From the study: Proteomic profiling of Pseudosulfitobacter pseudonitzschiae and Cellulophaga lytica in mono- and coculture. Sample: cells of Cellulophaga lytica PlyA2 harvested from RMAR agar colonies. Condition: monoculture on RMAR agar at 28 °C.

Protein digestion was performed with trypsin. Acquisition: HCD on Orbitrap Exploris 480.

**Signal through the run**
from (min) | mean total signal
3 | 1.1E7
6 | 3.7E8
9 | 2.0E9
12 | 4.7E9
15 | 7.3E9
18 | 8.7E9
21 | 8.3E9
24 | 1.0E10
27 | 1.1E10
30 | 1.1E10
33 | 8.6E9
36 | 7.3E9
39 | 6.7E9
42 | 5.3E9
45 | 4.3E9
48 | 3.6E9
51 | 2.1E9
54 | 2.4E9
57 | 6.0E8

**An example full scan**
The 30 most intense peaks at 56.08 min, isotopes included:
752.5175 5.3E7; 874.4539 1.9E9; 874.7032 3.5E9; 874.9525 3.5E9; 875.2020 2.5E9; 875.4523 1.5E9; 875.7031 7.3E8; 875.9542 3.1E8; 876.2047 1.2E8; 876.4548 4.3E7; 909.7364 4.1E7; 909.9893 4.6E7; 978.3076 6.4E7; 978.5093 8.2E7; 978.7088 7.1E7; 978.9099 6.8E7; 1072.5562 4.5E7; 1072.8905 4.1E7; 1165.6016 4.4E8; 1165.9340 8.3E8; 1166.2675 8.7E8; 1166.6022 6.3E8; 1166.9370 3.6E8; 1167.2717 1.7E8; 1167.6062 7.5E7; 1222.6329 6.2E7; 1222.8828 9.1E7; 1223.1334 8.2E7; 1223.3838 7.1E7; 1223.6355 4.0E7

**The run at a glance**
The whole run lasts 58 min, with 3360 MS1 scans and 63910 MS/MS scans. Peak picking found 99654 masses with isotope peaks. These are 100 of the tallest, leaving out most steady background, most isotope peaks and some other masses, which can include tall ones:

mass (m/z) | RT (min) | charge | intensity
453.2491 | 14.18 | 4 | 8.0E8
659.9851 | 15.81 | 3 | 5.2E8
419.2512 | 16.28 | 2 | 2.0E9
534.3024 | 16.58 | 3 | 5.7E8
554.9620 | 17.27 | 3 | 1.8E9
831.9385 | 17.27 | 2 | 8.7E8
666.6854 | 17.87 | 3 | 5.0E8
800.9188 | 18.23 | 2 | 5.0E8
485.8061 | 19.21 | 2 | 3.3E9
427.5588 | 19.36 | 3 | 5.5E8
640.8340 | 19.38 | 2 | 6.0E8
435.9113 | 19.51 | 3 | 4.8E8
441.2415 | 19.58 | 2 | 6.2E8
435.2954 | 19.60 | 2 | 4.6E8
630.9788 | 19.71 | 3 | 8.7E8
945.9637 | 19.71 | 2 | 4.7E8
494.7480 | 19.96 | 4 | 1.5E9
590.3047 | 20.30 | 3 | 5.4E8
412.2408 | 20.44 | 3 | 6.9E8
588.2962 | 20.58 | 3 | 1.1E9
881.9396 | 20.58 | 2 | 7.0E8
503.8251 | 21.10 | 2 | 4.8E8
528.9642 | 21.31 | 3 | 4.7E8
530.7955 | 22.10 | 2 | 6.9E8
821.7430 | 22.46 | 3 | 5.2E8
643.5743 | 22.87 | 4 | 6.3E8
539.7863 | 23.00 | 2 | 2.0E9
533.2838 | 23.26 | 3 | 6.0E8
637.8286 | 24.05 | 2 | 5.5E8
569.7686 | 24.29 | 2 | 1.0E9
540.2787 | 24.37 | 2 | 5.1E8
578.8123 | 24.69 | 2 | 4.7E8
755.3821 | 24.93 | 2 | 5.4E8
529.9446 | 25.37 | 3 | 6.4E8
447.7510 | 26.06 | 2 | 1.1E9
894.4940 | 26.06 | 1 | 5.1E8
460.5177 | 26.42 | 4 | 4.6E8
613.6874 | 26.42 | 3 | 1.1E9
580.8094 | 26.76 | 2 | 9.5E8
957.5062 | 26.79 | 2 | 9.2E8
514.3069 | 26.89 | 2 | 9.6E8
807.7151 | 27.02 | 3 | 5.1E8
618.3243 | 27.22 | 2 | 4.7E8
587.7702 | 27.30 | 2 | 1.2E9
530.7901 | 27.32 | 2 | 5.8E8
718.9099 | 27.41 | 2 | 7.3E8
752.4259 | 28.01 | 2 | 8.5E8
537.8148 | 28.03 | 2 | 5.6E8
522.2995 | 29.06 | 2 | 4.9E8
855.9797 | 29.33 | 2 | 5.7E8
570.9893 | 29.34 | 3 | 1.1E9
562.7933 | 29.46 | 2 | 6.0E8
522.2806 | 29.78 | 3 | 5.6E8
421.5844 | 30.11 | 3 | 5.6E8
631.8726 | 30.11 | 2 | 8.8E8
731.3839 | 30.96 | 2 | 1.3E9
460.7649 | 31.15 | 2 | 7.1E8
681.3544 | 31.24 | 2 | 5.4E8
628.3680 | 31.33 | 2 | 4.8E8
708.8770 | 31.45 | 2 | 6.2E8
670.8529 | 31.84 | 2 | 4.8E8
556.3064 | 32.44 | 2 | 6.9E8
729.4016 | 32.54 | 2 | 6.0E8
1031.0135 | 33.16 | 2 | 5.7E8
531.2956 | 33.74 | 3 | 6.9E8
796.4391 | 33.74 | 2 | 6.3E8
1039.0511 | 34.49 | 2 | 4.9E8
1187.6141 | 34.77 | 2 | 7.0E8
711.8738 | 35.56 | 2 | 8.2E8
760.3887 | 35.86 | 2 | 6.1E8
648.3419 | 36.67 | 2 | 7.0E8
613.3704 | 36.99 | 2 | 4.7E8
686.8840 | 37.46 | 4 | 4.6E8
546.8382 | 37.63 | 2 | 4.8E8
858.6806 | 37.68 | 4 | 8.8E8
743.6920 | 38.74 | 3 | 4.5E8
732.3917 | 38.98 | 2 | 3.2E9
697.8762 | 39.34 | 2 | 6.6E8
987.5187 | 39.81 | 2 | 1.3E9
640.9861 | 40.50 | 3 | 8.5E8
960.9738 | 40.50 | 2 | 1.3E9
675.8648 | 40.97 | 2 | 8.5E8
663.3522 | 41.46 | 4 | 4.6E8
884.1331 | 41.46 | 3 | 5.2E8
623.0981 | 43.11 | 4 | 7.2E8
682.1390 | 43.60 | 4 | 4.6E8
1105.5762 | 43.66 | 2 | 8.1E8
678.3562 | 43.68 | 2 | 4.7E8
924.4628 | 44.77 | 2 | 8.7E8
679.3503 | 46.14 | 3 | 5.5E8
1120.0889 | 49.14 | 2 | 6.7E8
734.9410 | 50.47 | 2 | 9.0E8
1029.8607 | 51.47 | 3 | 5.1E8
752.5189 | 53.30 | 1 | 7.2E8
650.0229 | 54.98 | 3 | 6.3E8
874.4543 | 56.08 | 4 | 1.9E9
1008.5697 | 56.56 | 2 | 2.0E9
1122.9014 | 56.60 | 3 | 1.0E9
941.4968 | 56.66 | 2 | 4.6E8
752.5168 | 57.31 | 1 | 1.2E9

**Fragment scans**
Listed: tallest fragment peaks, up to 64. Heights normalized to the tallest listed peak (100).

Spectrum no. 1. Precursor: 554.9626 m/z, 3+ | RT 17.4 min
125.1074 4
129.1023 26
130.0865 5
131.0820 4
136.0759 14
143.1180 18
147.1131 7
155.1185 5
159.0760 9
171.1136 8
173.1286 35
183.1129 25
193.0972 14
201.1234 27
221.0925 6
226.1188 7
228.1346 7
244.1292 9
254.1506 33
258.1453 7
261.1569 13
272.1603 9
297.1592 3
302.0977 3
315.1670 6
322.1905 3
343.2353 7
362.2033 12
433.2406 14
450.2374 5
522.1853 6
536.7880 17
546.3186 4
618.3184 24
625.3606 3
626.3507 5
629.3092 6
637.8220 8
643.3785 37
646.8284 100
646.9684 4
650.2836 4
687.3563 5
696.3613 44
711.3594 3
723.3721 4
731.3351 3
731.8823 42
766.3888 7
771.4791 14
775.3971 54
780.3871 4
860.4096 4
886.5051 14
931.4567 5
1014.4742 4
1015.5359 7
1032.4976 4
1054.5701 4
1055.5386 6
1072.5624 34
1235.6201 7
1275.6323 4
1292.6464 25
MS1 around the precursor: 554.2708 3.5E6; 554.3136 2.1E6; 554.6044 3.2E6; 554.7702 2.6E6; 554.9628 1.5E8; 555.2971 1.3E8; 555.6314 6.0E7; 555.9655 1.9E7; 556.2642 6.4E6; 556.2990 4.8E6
Peak identities: 147.1131 [y1 +K], 261.1569 [y2 +N], 131.0820 [y2++], 362.2033 [y3 +T], 433.2406 [y4 +A], 546.3186 [y5 +I], 643.3785 [y6 +P], 322.1905 [y6++], 771.4791 [y7 +K], 886.5051 [y8 +D], 1015.5359 [y9 +E], 1072.5624 [y10 +G], 536.7880 [y10++], 1235.6201 [y11 +Y], 618.3184 [y11++], 1292.6464 [y12 +G], 646.8284 [y12++], 696.3613 [y13++ +V], 731.8823 [y14++ +A], 775.3971 [y15++ +S], 201.1234 [b2 +LS], 272.1603 [b3 +A], 129.1023 [y1-H2O], 130.0865 [y1-NH3], 244.1292 [y2-NH3], 625.3606 [y6-H2O], 626.3507 [y6-NH3], 1055.5386 [y10-NH3], 1275.6323 [y12-NH3], 637.8220 [y12-H2O++], 687.3563 [y13-H2O++], 723.3721 [y14-NH3++], 766.3888 [y15-H2O++], 183.1129 [b2-H2O], 254.1506 [b3-H2O], 173.1286 [a2], 143.1180 [internal AV-CO], 159.0760 [internal SA], 171.1136 [internal AV], 193.0972 [internal GY-CO], 221.0925 [internal GY], 228.1346 [internal AVG], 258.1453 [internal SAV], 302.0977 [internal GED], 315.1670 [internal SAVG], 136.0759 [imm Y]
Best match: LSAVGYGEDKPIATNK
How sure: 0.99

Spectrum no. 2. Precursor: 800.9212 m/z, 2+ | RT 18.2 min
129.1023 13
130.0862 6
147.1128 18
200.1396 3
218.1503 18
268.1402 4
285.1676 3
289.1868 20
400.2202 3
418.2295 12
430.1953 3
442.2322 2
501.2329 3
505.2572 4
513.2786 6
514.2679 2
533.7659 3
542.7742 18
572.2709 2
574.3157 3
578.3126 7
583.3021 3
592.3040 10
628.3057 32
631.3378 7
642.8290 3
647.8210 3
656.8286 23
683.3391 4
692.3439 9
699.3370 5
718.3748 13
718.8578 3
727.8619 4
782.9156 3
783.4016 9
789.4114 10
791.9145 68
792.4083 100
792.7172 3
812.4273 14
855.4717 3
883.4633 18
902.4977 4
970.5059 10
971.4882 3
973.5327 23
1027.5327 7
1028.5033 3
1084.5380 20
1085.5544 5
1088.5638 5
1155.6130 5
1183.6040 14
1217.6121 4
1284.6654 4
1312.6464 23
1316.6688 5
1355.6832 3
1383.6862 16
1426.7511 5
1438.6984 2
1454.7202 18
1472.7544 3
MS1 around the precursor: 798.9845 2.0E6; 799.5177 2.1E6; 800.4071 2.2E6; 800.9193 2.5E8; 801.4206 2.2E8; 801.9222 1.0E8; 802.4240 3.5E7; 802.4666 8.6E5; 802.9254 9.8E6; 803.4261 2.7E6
Peak identities: 147.1128 [y1 +K], 218.1503 [y2 +A], 289.1868 [y3 +A], 418.2295 [y4 +E], 574.3157 [y6 +GV], 631.3378 [y7 +G], 718.3748 [y8 +S], 789.4114 [y9 +A], 902.4977 [y10 +L], 973.5327 [y11 +A], 1088.5638 [y12 +D], 1217.6121 [y13 +E], 1316.6688 [y14 +V], 1472.7544 [y15 +R], 285.1676 [b2 +QR], 513.2786 [b4 +VE], 628.3057 [b5 +D], 699.3370 [b6 +A], 812.4273 [b7 +L], 883.4633 [b8 +A], 442.2322 [b8++], 970.5059 [b9 +S], 514.2679 [b10++ +G], 1084.5380 [b11 +G], 542.7742 [b11++], 1183.6040 [b12 +V], 592.3040 [b12++], 1312.6464 [b13 +E], 656.8286 [b13++], 1383.6862 [b14 +A], 692.3439 [b14++], 1454.7202 [b15 +A], 727.8619 [b15++], 129.1023 [y1-H2O], 130.0862 [y1-NH3], 200.1396 [y2-H2O], 400.2202 [y4-H2O], 268.1402 [b2-NH3], 505.2572 [b10-H2O++], 533.7659 [b11-H2O++], 583.3021 [b12-H2O++], 647.8210 [b13-H2O++], 683.3391 [b14-H2O++], 718.8578 [b15-H2O++], 855.4717 [a8], 1155.6130 [a12], 1355.6832 [a14], 791.9145 [prec-H2O++], 792.4083 [prec-NH3++]
Best match: QRVEDALASGGVEAAK
How sure: 0.99

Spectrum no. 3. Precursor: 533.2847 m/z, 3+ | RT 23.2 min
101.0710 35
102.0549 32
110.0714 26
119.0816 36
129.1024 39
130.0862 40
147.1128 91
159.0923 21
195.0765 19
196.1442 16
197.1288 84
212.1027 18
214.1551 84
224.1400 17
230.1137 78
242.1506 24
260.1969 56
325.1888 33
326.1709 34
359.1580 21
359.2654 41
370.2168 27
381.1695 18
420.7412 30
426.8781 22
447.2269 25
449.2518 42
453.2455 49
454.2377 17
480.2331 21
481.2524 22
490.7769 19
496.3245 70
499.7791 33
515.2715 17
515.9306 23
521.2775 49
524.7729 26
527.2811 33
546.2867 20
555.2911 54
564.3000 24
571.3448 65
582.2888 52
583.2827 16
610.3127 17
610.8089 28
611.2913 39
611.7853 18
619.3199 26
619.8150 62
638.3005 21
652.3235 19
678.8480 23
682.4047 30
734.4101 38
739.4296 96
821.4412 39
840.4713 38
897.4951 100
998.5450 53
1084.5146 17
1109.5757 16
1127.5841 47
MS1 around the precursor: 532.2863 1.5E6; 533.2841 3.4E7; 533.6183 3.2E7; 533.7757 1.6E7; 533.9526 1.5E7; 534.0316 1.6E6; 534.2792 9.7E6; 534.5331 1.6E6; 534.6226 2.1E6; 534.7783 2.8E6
Peak identities: 147.1128 [y1 +K], 260.1969 [y2 +I], 359.2654 [y3 +V], 496.3245 [y4 +H], 682.4047 [y5 +W], 739.4296 [y6 +G], 370.2168 [y6++], 840.4713 [y7 +T], 420.7412 [y7++], 897.4951 [y8 +G], 449.2518 [y8++], 998.5450 [y9 +T], 499.7791 [y9++], 1127.5841 [y10 +E], 564.3000 [y10++], 678.8480 [y12++ +TQ], 242.1506 [b2 +QL], 129.1024 [y1-H2O], 130.0862 [y1-NH3], 1109.5757 [y10-H2O], 555.2911 [y10-H2O++], 619.3199 [y11-H2O++], 619.8150 [y11-NH3++], 224.1400 [b2-H2O], 325.1888 [b3-H2O], 326.1709 [b3-NH3], 453.2455 [b4-H2O], 582.2888 [b5-H2O], 1084.5146 [b10-H2O], 611.2913 [b11-H2O++], 611.7853 [b11-NH3++], 101.0710 [a1], 214.1551 [a2], 527.2811 [prec-H2O+++], 212.1027 [internal TQ-H2O], 230.1137 [internal TQ], 359.1580 [internal TQE], 381.1695 [internal GWH], 480.2331 [internal GWHV], 102.0549 [imm E], 110.0714 [imm H], 159.0923 [imm W]
Best match: QLTQETGTGWHVIK
How sure: 0.99

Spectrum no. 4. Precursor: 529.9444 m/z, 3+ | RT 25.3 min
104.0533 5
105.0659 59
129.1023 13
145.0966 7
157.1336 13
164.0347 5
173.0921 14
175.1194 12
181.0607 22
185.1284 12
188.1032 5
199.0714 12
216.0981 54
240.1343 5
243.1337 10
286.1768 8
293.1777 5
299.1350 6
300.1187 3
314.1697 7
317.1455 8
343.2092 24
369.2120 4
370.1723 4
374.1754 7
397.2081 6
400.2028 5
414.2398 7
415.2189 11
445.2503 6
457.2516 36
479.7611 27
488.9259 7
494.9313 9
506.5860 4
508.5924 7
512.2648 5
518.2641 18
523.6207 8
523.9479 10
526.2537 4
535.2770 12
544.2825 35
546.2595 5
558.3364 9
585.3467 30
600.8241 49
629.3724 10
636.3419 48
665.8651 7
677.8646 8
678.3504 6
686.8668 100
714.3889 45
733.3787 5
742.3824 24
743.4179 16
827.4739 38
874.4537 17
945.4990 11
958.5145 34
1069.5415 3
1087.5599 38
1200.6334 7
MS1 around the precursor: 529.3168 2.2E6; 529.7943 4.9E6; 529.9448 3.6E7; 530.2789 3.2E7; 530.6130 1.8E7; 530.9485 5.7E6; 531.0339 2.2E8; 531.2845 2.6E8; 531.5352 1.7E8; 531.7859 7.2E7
Peak identities: 175.1194 [y1 +R], 343.2092 [y3 +PA], 457.2516 [y4 +N], 585.3467 [y5 +K], 293.1777 [y5++], 714.3889 [y6 +E], 827.4739 [y7 +L], 414.2398 [y7++], 958.5145 [y8 +M], 479.7611 [y8++], 1087.5599 [y9 +E], 544.2825 [y9++], 1200.6334 [y10 +I], 600.8241 [y10++], 636.3419 [y11++ +A], 686.8668 [y12++ +T], 216.0981 [b2 +SQ], 317.1455 [b3 +T], 1069.5415 [y9-H2O], 535.2770 [y9-H2O++], 677.8646 [y12-H2O++], 678.3504 [y12-NH3++], 742.3824 [y13-NH3++], 199.0714 [b2-NH3], 299.1350 [b3-H2O], 300.1187 [b3-NH3], 370.1723 [b4-H2O], 188.1032 [a2], 145.0966 [internal TA-CO], 157.1336 [internal AI-CO], 173.0921 [internal TA], 185.1284 [internal AI], 243.1337 [internal IE], 286.1768 [internal TAI], 314.1697 [internal AIE], 374.1754 [internal IEM], 415.2189 [internal TAIE], 104.0533 [imm M]
Best match: SQTAIEMLEKNPAR
How sure: 0.99

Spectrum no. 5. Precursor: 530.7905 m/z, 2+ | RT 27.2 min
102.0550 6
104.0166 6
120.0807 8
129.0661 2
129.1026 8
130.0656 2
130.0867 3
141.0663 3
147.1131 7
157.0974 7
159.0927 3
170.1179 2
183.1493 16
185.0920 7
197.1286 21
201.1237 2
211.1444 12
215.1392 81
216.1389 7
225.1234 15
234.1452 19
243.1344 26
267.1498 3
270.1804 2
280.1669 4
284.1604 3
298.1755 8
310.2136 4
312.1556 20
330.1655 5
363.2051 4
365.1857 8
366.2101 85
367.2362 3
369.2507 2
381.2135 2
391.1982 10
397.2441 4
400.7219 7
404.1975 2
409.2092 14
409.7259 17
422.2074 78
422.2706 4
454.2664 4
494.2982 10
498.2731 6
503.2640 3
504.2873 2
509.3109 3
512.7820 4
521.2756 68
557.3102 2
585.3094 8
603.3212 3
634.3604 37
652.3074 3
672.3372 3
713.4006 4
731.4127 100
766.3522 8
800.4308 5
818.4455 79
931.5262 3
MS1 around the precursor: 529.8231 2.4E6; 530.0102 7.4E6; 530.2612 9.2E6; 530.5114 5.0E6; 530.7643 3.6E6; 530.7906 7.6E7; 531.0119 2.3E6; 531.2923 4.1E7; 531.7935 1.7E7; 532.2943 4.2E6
Peak identities: 147.1131 [y1 +K], 234.1452 [y2 +S], 365.1857 [y3 +M], 422.2074 [y4 +G], 521.2756 [y5 +V], 634.3604 [y6 +L], 731.4127 [y7 +P], 366.2101 [y7++], 818.4455 [y8 +S], 409.7259 [y8++], 931.5262 [y9 +L], 243.1344 [b2 +EL], 330.1655 [b3 +S], 129.1026 [y1-H2O], 130.0867 [y1-NH3], 404.1975 [y4-H2O], 503.2640 [y5-H2O], 713.4006 [y7-H2O], 800.4308 [y8-H2O], 400.7219 [y8-H2O++], 225.1234 [b2-H2O], 312.1556 [b3-H2O], 409.2092 [b4-H2O], 102.0550 [a1], 215.1392 [a2], 157.0974 [internal VG], 183.1493 [internal PL-CO], 185.0920 [internal SP], 201.1237 [internal LS], 211.1444 [internal PL], 270.1804 [internal LVG], 280.1669 [internal LSP-H2O], 298.1755 [internal LSP], 310.2136 [internal PLV], 367.2362 [internal PLVG], 397.2441 [internal SPLV], 498.2731 [internal PLVGM], 585.3094 [internal PLVGMS]
Best match: ELSPLVGMSK
How sure: 0.99

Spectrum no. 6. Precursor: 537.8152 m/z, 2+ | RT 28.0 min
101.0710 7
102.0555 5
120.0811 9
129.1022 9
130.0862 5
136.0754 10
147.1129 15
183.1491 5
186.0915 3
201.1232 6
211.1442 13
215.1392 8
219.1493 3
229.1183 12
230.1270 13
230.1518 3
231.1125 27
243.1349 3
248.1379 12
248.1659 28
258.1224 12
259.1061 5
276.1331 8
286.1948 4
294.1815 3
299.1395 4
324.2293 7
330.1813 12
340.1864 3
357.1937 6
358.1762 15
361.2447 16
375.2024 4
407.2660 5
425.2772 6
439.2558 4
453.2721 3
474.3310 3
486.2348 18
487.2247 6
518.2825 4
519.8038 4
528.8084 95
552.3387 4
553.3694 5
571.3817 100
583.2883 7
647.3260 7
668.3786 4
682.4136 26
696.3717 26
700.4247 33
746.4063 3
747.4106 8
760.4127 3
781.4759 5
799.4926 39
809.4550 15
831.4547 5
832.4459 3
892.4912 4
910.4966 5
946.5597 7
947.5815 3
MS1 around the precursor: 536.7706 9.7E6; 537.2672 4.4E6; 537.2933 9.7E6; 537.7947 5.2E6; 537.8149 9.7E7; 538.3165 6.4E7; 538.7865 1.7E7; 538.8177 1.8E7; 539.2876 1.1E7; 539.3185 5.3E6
Peak identities: 147.1129 [y1 +K], 361.2447 [y3 +IT], 474.3310 [y4 +L], 571.3817 [y5 +P], 286.1948 [y5++], 700.4247 [y6 +E], 799.4926 [y7 +V], 946.5597 [y8 +F], 276.1331 [b2 +QF], 375.2024 [b3 +V], 129.1022 [y1-H2O], 130.0862 [y1-NH3], 230.1518 [y2-H2O], 553.3694 [y5-H2O], 682.4136 [y6-H2O], 781.4759 [y7-H2O], 258.1224 [b2-H2O], 259.1061 [b2-NH3], 357.1937 [b3-H2O], 358.1762 [b3-NH3], 486.2348 [b4-H2O], 583.2883 [b5-H2O], 696.3717 [b6-H2O], 809.4550 [b7-H2O], 910.4966 [b8-H2O], 101.0710 [a1], 248.1379 [a2], 528.8084 [prec-H2O++], 183.1491 [internal PL-CO], 201.1232 [internal VE-CO], 211.1442 [internal PL], 215.1392 [internal IT], 229.1183 [internal VE], 324.2293 [internal PLI], 340.1864 [internal EPL], 425.2772 [internal PLIT], 439.2558 [internal VEPL], 453.2721 [internal EPLI], 102.0555 [imm E], 120.0811 [imm F]
Best match: QFVEPLITK
How sure: 0.99

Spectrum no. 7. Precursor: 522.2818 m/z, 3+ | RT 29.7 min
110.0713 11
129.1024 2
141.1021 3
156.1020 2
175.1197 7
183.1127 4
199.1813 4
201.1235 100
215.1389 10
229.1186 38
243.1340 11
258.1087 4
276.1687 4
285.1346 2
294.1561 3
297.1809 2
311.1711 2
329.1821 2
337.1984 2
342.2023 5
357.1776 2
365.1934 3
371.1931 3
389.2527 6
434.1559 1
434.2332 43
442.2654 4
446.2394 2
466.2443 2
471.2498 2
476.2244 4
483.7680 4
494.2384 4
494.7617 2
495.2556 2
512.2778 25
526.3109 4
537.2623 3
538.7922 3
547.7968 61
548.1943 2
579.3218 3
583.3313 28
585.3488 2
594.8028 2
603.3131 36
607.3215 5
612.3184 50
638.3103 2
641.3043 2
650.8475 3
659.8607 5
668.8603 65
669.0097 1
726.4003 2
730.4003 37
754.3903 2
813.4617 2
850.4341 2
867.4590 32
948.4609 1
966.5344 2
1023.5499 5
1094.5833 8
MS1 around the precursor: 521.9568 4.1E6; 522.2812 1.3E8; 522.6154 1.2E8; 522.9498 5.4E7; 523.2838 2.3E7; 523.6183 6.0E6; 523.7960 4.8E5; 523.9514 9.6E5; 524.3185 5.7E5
Peak identities: 175.1197 [y1 +R], 276.1687 [y2 +T], 389.2527 [y3 +L], 526.3109 [y4 +H], 583.3313 [y5 +G], 730.4003 [y6 +F], 867.4590 [y7 +H], 434.2332 [y7++], 966.5344 [y8 +V], 483.7680 [y8++], 1023.5499 [y9 +G], 512.2778 [y9++], 1094.5833 [y10 +A], 547.7968 [y10++], 612.3184 [y11++ +E], 668.8603 [y12++ +L], 446.2394 [y12+++], 229.1186 [b2 +DL], 342.2023 [b3 +L], 471.2498 [b4 +E], 850.4341 [y7-NH3], 538.7922 [y10-H2O++], 603.3131 [y11-H2O++], 659.8607 [y12-H2O++], 201.1235 [a2], 215.1389 [internal LT], 243.1340 [internal LE], 258.1087 [internal EAG], 285.1346 [internal HF], 294.1561 [internal GVH], 357.1776 [internal EAGV], 365.1934 [internal AGVH], 371.1931 [internal LEAG], 110.0713 [imm H]
Best match: DLLEAGVHFGHLTR
How sure: 0.99

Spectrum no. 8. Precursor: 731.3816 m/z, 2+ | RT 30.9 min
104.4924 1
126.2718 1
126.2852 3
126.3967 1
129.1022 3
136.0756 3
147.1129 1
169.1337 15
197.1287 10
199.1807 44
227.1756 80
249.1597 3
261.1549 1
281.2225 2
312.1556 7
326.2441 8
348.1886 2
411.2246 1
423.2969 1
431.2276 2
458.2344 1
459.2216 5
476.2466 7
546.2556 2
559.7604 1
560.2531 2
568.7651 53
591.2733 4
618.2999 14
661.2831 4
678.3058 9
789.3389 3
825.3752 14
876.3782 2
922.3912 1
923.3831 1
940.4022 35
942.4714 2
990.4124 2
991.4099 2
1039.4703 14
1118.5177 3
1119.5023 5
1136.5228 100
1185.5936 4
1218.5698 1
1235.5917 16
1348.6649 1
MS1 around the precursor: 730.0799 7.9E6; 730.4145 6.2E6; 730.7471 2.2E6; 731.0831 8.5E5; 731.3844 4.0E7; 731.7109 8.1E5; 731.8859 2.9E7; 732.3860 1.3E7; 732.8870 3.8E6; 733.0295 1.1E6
Peak identities: 147.1129 [y1 +K], 261.1549 [y2 +N], 348.1886 [y3 +S], 476.2466 [y4 +Q], 591.2733 [y5 +D], 678.3058 [y6 +S], 825.3752 [y7 +F], 940.4022 [y8 +D], 1039.4703 [y9 +V], 1136.5228 [y10 +P], 568.7651 [y10++], 1235.5917 [y11 +V], 618.2999 [y11++], 1348.6649 [y12 +I], 227.1756 [b2 +II], 326.2441 [b3 +V], 423.2969 [b4 +P], 129.1022 [y1-H2O], 458.2344 [y4-H2O], 459.2216 [y4-NH3], 661.2831 [y6-NH3], 922.3912 [y8-H2O], 923.3831 [y8-NH3], 1118.5177 [y10-H2O], 1119.5023 [y10-NH3], 559.7604 [y10-H2O++], 560.2531 [y10-NH3++], 1218.5698 [y11-NH3], 199.1807 [a2], 169.1337 [internal VP-CO], 197.1287 [internal VP], 312.1556 [internal PVD], 411.2246 [internal VPVD], 546.2556 [internal PVDFS]
Best match: IIVPVDFSDQSNK
How sure: 0.99

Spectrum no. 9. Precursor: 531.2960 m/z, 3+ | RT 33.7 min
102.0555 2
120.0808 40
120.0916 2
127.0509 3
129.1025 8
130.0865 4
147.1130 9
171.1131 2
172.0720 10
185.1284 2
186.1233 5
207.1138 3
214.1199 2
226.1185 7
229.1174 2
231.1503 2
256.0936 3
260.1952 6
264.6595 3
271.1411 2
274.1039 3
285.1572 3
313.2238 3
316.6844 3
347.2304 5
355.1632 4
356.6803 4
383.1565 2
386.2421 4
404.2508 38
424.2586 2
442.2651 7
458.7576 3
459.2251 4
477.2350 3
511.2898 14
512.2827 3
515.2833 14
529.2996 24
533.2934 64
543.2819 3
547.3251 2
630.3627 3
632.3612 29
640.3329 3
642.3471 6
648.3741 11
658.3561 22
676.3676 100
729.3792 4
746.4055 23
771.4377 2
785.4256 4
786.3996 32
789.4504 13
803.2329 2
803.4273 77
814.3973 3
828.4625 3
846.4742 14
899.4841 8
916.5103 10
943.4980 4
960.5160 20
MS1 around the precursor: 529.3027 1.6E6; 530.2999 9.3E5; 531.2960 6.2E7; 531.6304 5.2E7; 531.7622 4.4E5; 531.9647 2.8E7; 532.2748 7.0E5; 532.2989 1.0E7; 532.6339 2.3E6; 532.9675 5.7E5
Peak identities: 147.1130 [y1 +K], 260.1952 [y2 +L], 347.2304 [y3 +S], 404.2508 [y4 +G], 533.2934 [y5 +E], 632.3612 [y6 +V], 316.6844 [y6++], 746.4055 [y7 +N], 803.4273 [y8 +G], 916.5103 [y9 +L], 458.7576 [y9++], 640.3329 [y12++ +ESF], 313.2238 [b3 +KAL], 442.2651 [b4 +E], 529.2996 [b5 +S], 676.3676 [b6 +F], 789.4504 [b7 +L], 846.4742 [b8 +G], 960.5160 [b9 +N], 129.1025 [y1-H2O], 130.0865 [y1-NH3], 386.2421 [y4-H2O], 515.2833 [y5-H2O], 729.3792 [y7-NH3], 786.3996 [y8-NH3], 899.4841 [y9-NH3], 424.2586 [b4-H2O], 511.2898 [b5-H2O], 658.3561 [b6-H2O], 771.4377 [b7-H2O], 828.4625 [b8-H2O], 943.4980 [b9-NH3], 648.3741 [a6], 171.1131 [internal LG], 172.0720 [internal GN], 185.1284 [internal AL], 186.1233 [internal NV-CO], 214.1199 [internal NV], 229.1174 [internal VE], 256.0936 [internal EGS-H2O], 271.1411 [internal GNV], 274.1039 [internal EGS], 285.1572 [internal LGN], 477.2350 [internal LESF], 102.0555 [imm E], 120.0808 [imm F]
Best match: KALESFLGNVEGSLK
How sure: 0.99

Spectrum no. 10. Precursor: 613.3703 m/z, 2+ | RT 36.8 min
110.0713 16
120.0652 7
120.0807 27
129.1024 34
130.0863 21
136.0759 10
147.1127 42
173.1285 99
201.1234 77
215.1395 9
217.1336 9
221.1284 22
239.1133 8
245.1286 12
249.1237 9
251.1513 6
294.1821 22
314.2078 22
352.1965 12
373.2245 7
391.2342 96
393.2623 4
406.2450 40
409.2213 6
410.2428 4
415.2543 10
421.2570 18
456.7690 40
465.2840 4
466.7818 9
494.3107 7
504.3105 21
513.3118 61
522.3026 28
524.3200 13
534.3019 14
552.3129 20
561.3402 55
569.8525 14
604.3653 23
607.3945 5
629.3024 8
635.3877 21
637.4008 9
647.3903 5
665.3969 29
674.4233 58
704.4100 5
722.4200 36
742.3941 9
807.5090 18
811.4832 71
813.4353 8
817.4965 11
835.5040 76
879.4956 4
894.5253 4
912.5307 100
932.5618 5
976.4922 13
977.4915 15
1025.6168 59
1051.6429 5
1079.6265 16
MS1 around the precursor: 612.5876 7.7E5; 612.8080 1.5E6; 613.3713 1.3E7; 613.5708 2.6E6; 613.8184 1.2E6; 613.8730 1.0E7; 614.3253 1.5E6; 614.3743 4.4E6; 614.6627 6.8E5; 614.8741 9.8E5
Peak identities: 147.1127 [y1 +K], 294.1821 [y2 +F], 391.2342 [y3 +P], 561.3402 [y5 +GL], 674.4233 [y6 +L], 811.4832 [y7 +H], 406.2450 [y7++], 912.5307 [y8 +T], 456.7690 [y8++], 1025.6168 [y9 +L], 513.3118 [y9++], 569.8525 [y10++ +L], 201.1234 [b2 +SL], 314.2078 [b3 +L], 415.2543 [b4 +T], 552.3129 [b5 +H], 665.3969 [b6 +L], 722.4200 [b7 +G], 835.5040 [b8 +L], 932.5618 [b9 +P], 466.7818 [b9++], 1079.6265 [b10 +F], 129.1024 [y1-H2O], 130.0863 [y1-NH3], 373.2245 [y3-H2O], 894.5253 [y8-H2O], 534.3019 [b5-H2O], 647.3903 [b6-H2O], 704.4100 [b7-H2O], 817.4965 [b8-H2O], 173.1285 [a2], 524.3200 [a5], 637.4008 [a6], 807.5090 [a8], 604.3653 [prec-H2O++], 215.1395 [internal LT], 217.1336 [internal PF-CO], 239.1133 [internal TH], 245.1286 [internal PF], 251.1513 [internal HL], 352.1965 [internal LTH], 409.2213 [internal THLG], 421.2570 [internal HLGL], 465.2840 [internal LLTH], 110.0713 [imm H], 120.0807 [imm F]
Best match: SLLTHLGLPFK
How sure: 0.99

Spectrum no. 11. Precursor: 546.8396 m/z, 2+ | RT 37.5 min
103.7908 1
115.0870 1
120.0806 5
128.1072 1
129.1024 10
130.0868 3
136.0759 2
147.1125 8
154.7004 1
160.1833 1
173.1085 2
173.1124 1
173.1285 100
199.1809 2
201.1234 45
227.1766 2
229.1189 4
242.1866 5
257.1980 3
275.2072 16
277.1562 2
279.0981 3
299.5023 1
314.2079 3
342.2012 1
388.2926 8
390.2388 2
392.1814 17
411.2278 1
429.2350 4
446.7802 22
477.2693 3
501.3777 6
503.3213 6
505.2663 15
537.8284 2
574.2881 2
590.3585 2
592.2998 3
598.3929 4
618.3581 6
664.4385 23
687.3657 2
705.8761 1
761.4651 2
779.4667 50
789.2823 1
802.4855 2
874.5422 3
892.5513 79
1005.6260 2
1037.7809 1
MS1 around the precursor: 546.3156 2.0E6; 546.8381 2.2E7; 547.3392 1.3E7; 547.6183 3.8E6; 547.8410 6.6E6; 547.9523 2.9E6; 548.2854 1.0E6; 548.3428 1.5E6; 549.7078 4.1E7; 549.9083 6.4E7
Peak identities: 147.1125 [y1 +K], 275.2072 [y2 +K], 388.2926 [y3 +I], 501.3777 [y4 +L], 664.4385 [y5 +Y], 779.4667 [y6 +D], 390.2388 [y6++], 892.5513 [y7 +L], 446.7802 [y7++], 1005.6260 [y8 +L], 503.3213 [y8++], 201.1234 [b2 +SL], 314.2079 [b3 +L], 429.2350 [b4 +D], 592.2998 [b5 +Y], 129.1024 [y1-H2O], 130.0868 [y1-NH3], 257.1980 [y2-H2O], 761.4651 [y6-H2O], 874.5422 [y7-H2O], 411.2278 [b4-H2O], 574.2881 [b5-H2O], 687.3657 [b6-H2O], 173.1285 [a2], 537.8284 [prec-H2O++], 199.1809 [internal LL-CO], 227.1766 [internal LL], 229.1189 [internal LD], 242.1866 [internal IK], 277.1562 [internal YL], 279.0981 [internal DY], 342.2012 [internal LLD], 392.1814 [internal LDY], 505.2663 [internal LLDY], 136.0759 [imm Y]
Best match: SLLDYLIKK
How sure: 0.99

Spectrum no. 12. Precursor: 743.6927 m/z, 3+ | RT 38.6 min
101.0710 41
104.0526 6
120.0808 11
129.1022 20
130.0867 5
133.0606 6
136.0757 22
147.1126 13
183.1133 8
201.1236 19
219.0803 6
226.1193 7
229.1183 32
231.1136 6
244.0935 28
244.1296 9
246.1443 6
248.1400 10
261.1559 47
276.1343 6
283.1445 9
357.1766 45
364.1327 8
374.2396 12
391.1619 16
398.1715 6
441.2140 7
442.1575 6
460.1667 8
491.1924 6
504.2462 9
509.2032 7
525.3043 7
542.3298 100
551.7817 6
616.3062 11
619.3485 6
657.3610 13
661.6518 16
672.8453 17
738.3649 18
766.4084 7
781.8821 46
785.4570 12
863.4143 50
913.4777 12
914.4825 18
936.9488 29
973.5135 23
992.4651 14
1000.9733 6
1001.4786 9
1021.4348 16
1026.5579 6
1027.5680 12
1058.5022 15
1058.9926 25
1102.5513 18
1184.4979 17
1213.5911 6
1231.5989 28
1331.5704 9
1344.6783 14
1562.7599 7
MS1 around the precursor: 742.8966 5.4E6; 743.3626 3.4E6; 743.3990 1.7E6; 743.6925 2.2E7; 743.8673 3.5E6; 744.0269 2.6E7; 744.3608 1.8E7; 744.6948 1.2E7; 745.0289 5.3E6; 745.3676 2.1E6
Peak identities: 147.1126 [y1 +K], 261.1559 [y2 +N], 374.2396 [y3 +I], 542.3298 [y5 +PA], 657.3610 [y6 +D], 785.4570 [y7 +K], 973.5135 [y9 +GM], 1102.5513 [y10 +E], 551.7817 [y10++], 1231.5989 [y11 +E], 616.3062 [y11++], 1344.6783 [y12 +I], 672.8453 [y12++], 738.3649 [y13++ +M], 1562.7599 [y14 +S], 781.8821 [y14++], 863.4143 [y15++ +Y], 936.9488 [y16++ +F], 1000.9733 [y17++ +Q], 229.1183 [b2 +ID], 357.1766 [b3 +Q], 504.2462 [b4 +F], 129.1022 [y1-H2O], 130.0867 [y1-NH3], 244.1296 [y2-NH3], 525.3043 [y5-NH3], 1213.5911 [y11-H2O], 992.4651 [y17-NH3++], 201.1236 [a2], 219.0803 [internal SM], 244.0935 [internal DQ], 248.1400 [internal QF-CO], 276.1343 [internal QF], 391.1619 [internal DQF], 398.1715 [internal FYS], 101.0710 [imm Q], 104.0526 [imm M], 120.0808 [imm F], 136.0757 [imm Y], 1001.4786 [y17++ isotope]
Best match: IDQFYSMIEEGMKDPAINK
How sure: 0.99
Probable co-eluting peptide: DGDTAIFFGLSGTGK (2+, m/z 743.36): 460.1667 [b5], 766.4084 [y8], 913.4777 [y9], 1026.5579 [y10]

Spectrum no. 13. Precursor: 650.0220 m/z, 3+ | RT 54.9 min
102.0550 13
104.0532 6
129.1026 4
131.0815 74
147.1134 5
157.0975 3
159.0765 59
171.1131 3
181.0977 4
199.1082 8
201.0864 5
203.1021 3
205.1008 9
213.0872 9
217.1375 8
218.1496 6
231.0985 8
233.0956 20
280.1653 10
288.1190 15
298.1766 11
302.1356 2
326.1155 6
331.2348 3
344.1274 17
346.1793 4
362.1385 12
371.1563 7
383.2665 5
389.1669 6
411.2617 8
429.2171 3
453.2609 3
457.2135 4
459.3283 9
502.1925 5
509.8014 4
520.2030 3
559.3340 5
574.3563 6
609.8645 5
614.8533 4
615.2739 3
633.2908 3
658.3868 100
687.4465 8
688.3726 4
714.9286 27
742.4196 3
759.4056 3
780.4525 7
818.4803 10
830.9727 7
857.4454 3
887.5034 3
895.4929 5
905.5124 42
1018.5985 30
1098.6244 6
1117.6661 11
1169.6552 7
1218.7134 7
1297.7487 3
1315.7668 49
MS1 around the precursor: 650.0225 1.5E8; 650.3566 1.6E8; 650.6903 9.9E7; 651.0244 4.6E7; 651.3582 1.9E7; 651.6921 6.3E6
Peak identities: 147.1134 [y1 +K], 218.1496 [y2 +A], 331.2348 [y3 +L], 459.3283 [y4 +K], 574.3563 [y5 +D], 687.4465 [y6 +L], 818.4803 [y7 +M], 905.5124 [y8 +S], 453.2609 [y8++], 1018.5985 [y9 +I], 509.8014 [y9++], 1117.6661 [y10 +V], 559.3340 [y10++], 1218.7134 [y11 +T], 609.8645 [y11++], 1315.7668 [y12 +P], 658.3868 [y12++], 714.9286 [y13++ +L], 780.4525 [y14++ +M], 830.9727 [y15++ +T], 895.4929 [y16++ +E], 159.0765 [b2 +SA], 288.1190 [b3 +E], 389.1669 [b4 +T], 520.2030 [b5 +M], 633.2908 [b6 +L], 129.1026 [y1-H2O], 887.5034 [y8-H2O], 1297.7487 [y12-H2O], 371.1563 [b4-H2O], 502.1925 [b5-H2O], 857.4454 [b16-NH3++], 131.0815 [a2], 171.1131 [internal PT-CO], 181.0977 [internal PT-H2O], 199.1082 [internal PT], 201.0864 [internal AE], 203.1021 [internal ET-CO], 205.1008 [internal TM-CO], 213.0872 [internal ET-H2O], 231.0985 [internal ET], 233.0956 [internal TM], 280.1653 [internal PTV-H2O], 298.1766 [internal PTV], 302.1356 [internal AET], 344.1274 [internal ETM-H2O], 346.1793 [internal TML], 362.1385 [internal ETM], 411.2617 [internal LPTV], 102.0550 [imm E], 104.0532 [imm M]
Best match: SAETMLPTVISMLDKLAK
How sure: 0.99

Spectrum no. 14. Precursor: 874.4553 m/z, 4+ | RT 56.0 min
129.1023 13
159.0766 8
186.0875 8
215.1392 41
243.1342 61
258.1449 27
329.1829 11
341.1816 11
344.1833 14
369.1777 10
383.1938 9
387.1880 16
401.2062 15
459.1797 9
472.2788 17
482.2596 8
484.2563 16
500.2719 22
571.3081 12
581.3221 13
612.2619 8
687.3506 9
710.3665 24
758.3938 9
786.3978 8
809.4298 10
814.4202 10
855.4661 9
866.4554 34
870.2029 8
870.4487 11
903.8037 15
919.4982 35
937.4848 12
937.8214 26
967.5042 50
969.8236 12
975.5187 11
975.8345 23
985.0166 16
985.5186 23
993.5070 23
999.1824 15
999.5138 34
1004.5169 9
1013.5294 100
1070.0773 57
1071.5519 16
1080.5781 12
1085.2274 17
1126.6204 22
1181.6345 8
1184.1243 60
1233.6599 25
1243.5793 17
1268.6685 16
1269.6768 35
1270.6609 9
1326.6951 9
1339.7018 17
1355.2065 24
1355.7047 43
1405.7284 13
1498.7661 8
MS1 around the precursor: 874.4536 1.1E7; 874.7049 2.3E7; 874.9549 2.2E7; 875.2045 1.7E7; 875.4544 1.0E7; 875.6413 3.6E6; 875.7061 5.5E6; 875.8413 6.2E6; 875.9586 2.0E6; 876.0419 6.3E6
Peak identities: 581.3221 [y4], 710.3665 [y5 +E], 809.4298 [y6 +V], 866.4554 [y7 +G], 967.5042 [y8 +T], 484.2563 [y8++], 1080.5781 [y9 +I], 1181.6345 [y10 +T], 1268.6685 [y11 +S], 1339.7018 [y12 +A], 855.4661 [y15++ +EKL], 919.4982 [y17++ +GA], 985.0166 [y18++ +M], 1013.5294 [y19++ +G], 1070.0773 [y20++ +I], 1126.6204 [y21++ +I], 1184.1243 [y22++ +D], 1233.6599 [y23++ +V], 1326.6951 [y25++ +DA], 1355.2065 [y26++ +G], 903.8037 [y26+++], 1405.7284 [y27++ +T], 937.4848 [y27+++], 999.1824 [y29+++ +AN], 243.1342 [b2 +IE], 344.1833 [b3 +T], 401.2062 [b4 +G], 500.2719 [b5 +V], 571.3081 [b6 +A], 786.3978 [b8 +NT], 1243.5793 [b13], 129.1023 [y1-H2O], 1004.5169 [y19-H2O++], 383.1938 [b4-H2O], 482.2596 [b5-H2O], 215.1392 [a2], 472.2788 [a5], 870.2029 [prec-NH3++++], 159.0766 [internal TG], 186.0875 [internal AN], 258.1449 [internal EK], 329.1829 [internal AEK], 387.1880 [internal ETGV], 870.4487 [prec-NH3++++ isotope], 937.8214 [y27+++ isotope], 985.5186 [y18++ isotope], 999.5138 [y29+++ isotope], 1355.7047 [y26++ isotope]
Best match: IETGVANTGDAVDIIGMGAEKLASTITGVEMFRK
How sure: 0.99

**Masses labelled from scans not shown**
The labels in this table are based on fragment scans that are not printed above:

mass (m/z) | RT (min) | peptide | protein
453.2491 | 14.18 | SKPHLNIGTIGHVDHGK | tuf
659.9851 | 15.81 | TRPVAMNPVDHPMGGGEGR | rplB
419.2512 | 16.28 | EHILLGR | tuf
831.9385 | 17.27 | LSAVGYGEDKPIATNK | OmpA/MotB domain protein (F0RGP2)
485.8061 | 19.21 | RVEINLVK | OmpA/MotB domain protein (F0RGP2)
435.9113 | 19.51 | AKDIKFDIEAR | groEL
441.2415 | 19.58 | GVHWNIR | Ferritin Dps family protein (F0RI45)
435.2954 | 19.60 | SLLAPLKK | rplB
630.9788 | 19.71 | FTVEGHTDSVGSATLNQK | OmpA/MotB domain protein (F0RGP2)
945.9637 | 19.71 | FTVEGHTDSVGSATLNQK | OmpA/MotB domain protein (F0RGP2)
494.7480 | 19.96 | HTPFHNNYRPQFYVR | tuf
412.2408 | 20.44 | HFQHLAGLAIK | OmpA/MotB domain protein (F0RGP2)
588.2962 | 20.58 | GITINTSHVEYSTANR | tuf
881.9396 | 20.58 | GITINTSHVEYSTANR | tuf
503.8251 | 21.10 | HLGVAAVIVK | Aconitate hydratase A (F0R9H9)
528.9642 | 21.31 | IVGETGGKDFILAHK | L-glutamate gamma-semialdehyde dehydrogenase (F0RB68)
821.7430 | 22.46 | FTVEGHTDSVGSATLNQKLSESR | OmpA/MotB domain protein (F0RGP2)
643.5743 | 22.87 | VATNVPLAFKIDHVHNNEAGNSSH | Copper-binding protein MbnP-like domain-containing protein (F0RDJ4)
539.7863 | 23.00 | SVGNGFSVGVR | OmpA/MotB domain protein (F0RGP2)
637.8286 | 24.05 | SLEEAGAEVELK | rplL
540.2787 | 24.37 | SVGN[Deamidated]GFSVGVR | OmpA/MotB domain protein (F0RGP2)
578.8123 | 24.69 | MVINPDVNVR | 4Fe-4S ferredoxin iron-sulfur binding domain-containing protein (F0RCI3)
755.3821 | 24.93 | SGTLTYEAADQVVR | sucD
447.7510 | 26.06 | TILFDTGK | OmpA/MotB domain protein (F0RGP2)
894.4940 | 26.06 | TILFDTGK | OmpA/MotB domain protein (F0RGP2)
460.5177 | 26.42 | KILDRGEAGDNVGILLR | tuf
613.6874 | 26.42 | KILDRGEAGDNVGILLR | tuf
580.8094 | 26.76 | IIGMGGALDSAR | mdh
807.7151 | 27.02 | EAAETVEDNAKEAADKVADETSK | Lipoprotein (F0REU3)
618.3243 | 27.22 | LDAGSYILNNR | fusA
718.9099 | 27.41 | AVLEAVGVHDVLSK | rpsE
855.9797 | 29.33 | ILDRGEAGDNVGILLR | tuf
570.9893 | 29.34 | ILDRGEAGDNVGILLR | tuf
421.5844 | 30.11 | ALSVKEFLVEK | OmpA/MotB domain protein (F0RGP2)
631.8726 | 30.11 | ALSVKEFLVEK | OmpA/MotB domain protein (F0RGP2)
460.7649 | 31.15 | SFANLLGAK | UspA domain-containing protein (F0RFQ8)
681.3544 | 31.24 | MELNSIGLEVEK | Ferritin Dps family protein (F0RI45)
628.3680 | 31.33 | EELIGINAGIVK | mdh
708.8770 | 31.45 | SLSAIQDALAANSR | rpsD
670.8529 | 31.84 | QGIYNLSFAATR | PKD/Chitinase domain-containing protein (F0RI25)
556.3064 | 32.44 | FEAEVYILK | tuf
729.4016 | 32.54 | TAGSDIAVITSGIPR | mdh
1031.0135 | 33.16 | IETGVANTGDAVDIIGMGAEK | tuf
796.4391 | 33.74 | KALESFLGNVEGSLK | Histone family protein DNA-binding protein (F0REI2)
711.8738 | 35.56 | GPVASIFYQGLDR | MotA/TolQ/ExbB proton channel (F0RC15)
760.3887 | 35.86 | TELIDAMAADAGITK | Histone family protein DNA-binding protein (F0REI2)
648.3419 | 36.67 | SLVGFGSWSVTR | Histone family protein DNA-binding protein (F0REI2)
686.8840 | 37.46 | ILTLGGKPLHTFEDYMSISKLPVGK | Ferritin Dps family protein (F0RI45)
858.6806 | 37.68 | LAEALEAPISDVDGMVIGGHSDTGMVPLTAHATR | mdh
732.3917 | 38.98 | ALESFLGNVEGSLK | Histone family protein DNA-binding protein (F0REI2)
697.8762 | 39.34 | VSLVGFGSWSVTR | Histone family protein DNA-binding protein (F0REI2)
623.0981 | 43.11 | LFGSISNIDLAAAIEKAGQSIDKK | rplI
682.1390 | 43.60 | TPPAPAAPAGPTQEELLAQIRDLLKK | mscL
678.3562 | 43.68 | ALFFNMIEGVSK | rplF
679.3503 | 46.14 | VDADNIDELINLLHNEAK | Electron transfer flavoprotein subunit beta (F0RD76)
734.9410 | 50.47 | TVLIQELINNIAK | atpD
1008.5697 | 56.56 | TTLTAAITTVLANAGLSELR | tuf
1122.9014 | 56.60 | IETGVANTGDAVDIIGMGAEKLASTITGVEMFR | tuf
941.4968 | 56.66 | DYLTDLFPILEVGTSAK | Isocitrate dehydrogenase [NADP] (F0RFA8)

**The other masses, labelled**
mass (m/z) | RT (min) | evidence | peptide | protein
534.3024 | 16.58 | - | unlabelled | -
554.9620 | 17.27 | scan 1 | LSAVGYGEDKPIATNK | OmpA/MotB domain protein (F0RGP2)
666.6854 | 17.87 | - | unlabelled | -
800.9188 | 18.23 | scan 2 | QRVEDALASGGVEAAK | MotA/TolQ/ExbB proton channel (F0RC15)
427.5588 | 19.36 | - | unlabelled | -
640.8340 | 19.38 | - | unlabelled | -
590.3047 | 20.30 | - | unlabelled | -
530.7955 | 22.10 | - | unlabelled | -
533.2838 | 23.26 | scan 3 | QLTQETGTGWHVIK | sucC
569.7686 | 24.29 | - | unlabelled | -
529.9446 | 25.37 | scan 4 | SQTAIEMLEKNPAR | rplM
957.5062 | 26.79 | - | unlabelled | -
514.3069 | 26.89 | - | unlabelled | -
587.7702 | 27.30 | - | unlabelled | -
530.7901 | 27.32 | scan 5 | ELSPLVGMSK | rpsC
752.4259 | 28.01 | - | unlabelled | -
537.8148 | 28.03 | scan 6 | QFVEPLITK | rplQ
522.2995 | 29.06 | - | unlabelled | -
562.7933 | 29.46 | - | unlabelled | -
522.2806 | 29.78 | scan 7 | DLLEAGVHFGHLTR | rpsB
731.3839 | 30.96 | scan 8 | IIVPVDFSDQSNK | UspA domain-containing protein (F0RFQ8)
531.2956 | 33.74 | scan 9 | KALESFLGNVEGSLK | Histone family protein DNA-binding protein (F0REI2)
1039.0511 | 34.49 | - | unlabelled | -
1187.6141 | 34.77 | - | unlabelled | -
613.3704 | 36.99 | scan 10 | SLLTHLGLPFK | rplE
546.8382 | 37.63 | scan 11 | SLLDYLIKK | rpsO
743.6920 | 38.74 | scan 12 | IDQFYSMIEEGMKDPAINK | OmpA/MotB domain protein (F0RB14)
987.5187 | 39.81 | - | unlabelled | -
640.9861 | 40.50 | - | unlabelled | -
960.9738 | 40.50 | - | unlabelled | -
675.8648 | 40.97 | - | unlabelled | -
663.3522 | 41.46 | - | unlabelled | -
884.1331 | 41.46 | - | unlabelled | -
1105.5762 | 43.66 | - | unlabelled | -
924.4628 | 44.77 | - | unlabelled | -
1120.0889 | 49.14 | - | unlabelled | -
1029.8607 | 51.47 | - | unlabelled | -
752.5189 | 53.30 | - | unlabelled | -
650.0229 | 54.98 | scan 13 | SAETMLPTVISMLDKLAK | rpsT
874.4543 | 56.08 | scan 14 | IETGVANTGDAVDIIGMGAEKLASTITGVEMFRK | tuf
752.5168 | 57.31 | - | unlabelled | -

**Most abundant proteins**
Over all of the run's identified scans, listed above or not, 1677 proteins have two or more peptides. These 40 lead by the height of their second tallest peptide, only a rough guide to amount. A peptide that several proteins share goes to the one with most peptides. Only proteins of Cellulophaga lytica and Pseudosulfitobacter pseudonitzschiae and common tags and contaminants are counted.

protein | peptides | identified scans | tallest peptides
Elongation factor Tu (tuf, F0RA37) | 93 | 339 | 2.0E9 2.0E9 1.9E9
OmpA/MotB domain protein (Celly_1243, F0RGP2) | 54 | 173 | 3.3E9 2.0E9 1.8E9
Malate dehydrogenase (mdh, F0RGC3) | 55 | 132 | 9.5E8 8.8E8 6.0E8
UspA domain-containing protein (Celly_2212, F0RFQ8) | 46 | 87 | 1.3E9 7.1E8 3.9E8
Histone family protein DNA-binding protein (Celly_3180, F0REI2) | 38 | 74 | 3.2E9 7.0E8 6.9E8
Ferritin Dps family protein (Celly_2509, F0RI45) | 31 | 81 | 6.2E8 5.4E8 4.6E8
MotA/TolQ/ExbB proton channel (Celly_1826, F0RC15) | 17 | 50 | 8.2E8 5.0E8 3.2E8
Chaperonin GroEL (groEL, F0RCC5) | 83 | 201 | 4.8E8 4.7E8 4.1E8
Large ribosomal subunit protein uL2 (rplB, F0REZ5) | 22 | 57 | 5.2E8 4.6E8 2.8E8
Electron transfer flavoprotein subunit beta (Celly_1955, F0RD76) | 31 | 68 | 5.5E8 4.4E8 2.2E8
Aconitate hydratase A (Celly_0466, F0R9H9) | 82 | 153 | 4.8E8 4.1E8 3.3E8
Succinate--CoA ligase [ADP-forming] subunit alpha (sucD, F0RCP9) | 33 | 84 | 5.4E8 4.0E8 2.3E8
Elongation factor G (fusA, F0REZ0) | 107 | 229 | 4.7E8 3.9E8 3.1E8
ATP synthase subunit beta (atpD, F0RER9) | 70 | 153 | 9.0E8 3.9E8 3.5E8
Small ribosomal subunit protein uS7 (rpsG, F0REY9) | 29 | 58 | 4.0E8 3.9E8 2.2E8
Succinate--CoA ligase [ADP-forming] subunit beta (sucC, F0RFX9) | 58 | 114 | 6.0E8 3.8E8 3.8E8
Large ribosomal subunit protein uL13 (rplM, F0RC30) | 17 | 36 | 6.4E8 3.8E8 1.6E8
Small ribosomal subunit protein uS2 (rpsB, F0RC28) | 74 | 147 | 5.6E8 3.7E8 3.6E8
Small ribosomal subunit protein uS5 (rpsE, F0RF09) | 29 | 61 | 7.3E8 3.7E8 3.5E8
4Fe-4S ferredoxin iron-sulfur binding domain-containing protein (Celly_1857, F0RCI3) | 98 | 203 | 4.7E8 3.6E8 3.2E8
Superoxide dismutase (Celly_1246, F0RGP5) | 20 | 52 | 3.9E8 3.6E8 2.6E8
Large ribosomal subunit protein uL5 (rplE, F0RF04) | 36 | 83 | 4.7E8 3.5E8 2.1E8
Isocitrate dehydrogenase [NADP] (Celly_0015, F0RFA8) | 100 | 210 | 4.6E8 3.4E8 3.3E8
TonB-dependent receptor plug (Celly_0153, F0RGG3) | 70 | 135 | 4.1E8 3.3E8 2.6E8
ATP synthase subunit alpha (atpA, F0RHV5) | 64 | 105 | 3.9E8 3.3E8 2.3E8
PKD/Chitinase domain-containing protein (Celly_2489, F0RI25) | 25 | 63 | 4.8E8 3.3E8 2.3E8
Large ribosomal subunit protein uL6 (rplF, F0RF07) | 25 | 43 | 4.7E8 3.3E8 3.0E8
4-hydroxyphenylpyruvate dioxygenase (Celly_1077, F0REV1) | 39 | 64 | 3.5E8 3.2E8 3.1E8
Peroxidase (Celly_1157, F0RFN7) | 26 | 62 | 4.3E8 3.1E8 3.1E8
TonB-dependent receptor plug (Celly_2491, F0RI27) | 111 | 217 | 3.4E8 3.0E8 2.7E8
Small ribosomal subunit protein bS1 (Celly_0178, F0RGI8) | 80 | 189 | 3.0E8 3.0E8 2.4E8
Enolase (eno, F0RF21) | 47 | 101 | 3.5E8 3.0E8 2.9E8
Glutamate dehydrogenase (Celly_1161, F0RFP1) | 52 | 100 | 3.3E8 3.0E8 2.7E8
Small ribosomal subunit protein uS4 (rpsD, F0RF17) | 39 | 75 | 6.2E8 3.0E8 2.7E8
Copper-binding protein MbnP-like domain-containing protein (Celly_0910, F0RDJ4) | 13 | 41 | 6.3E8 3.0E8 2.3E8
Uncharacterized protein (Celly_2575, F0RIP8) | 19 | 38 | 3.6E8 3.0E8 1.8E8
Large ribosomal subunit protein uL16 (rplP, F0REZ9) | 20 | 53 | 3.6E8 2.9E8 2.4E8
Small ribosomal subunit protein bS18 (rpsR, F0RHN6) | 22 | 41 | 4.2E8 2.9E8 2.6E8
Probable transaldolase (tal, F0R9Y7) | 30 | 90 | 3.0E8 2.8E8 2.0E8
Acetyl-CoA hydrolase/transferase (Celly_2056, F0REA3) | 33 | 72 | 3.0E8 2.8E8 1.5E8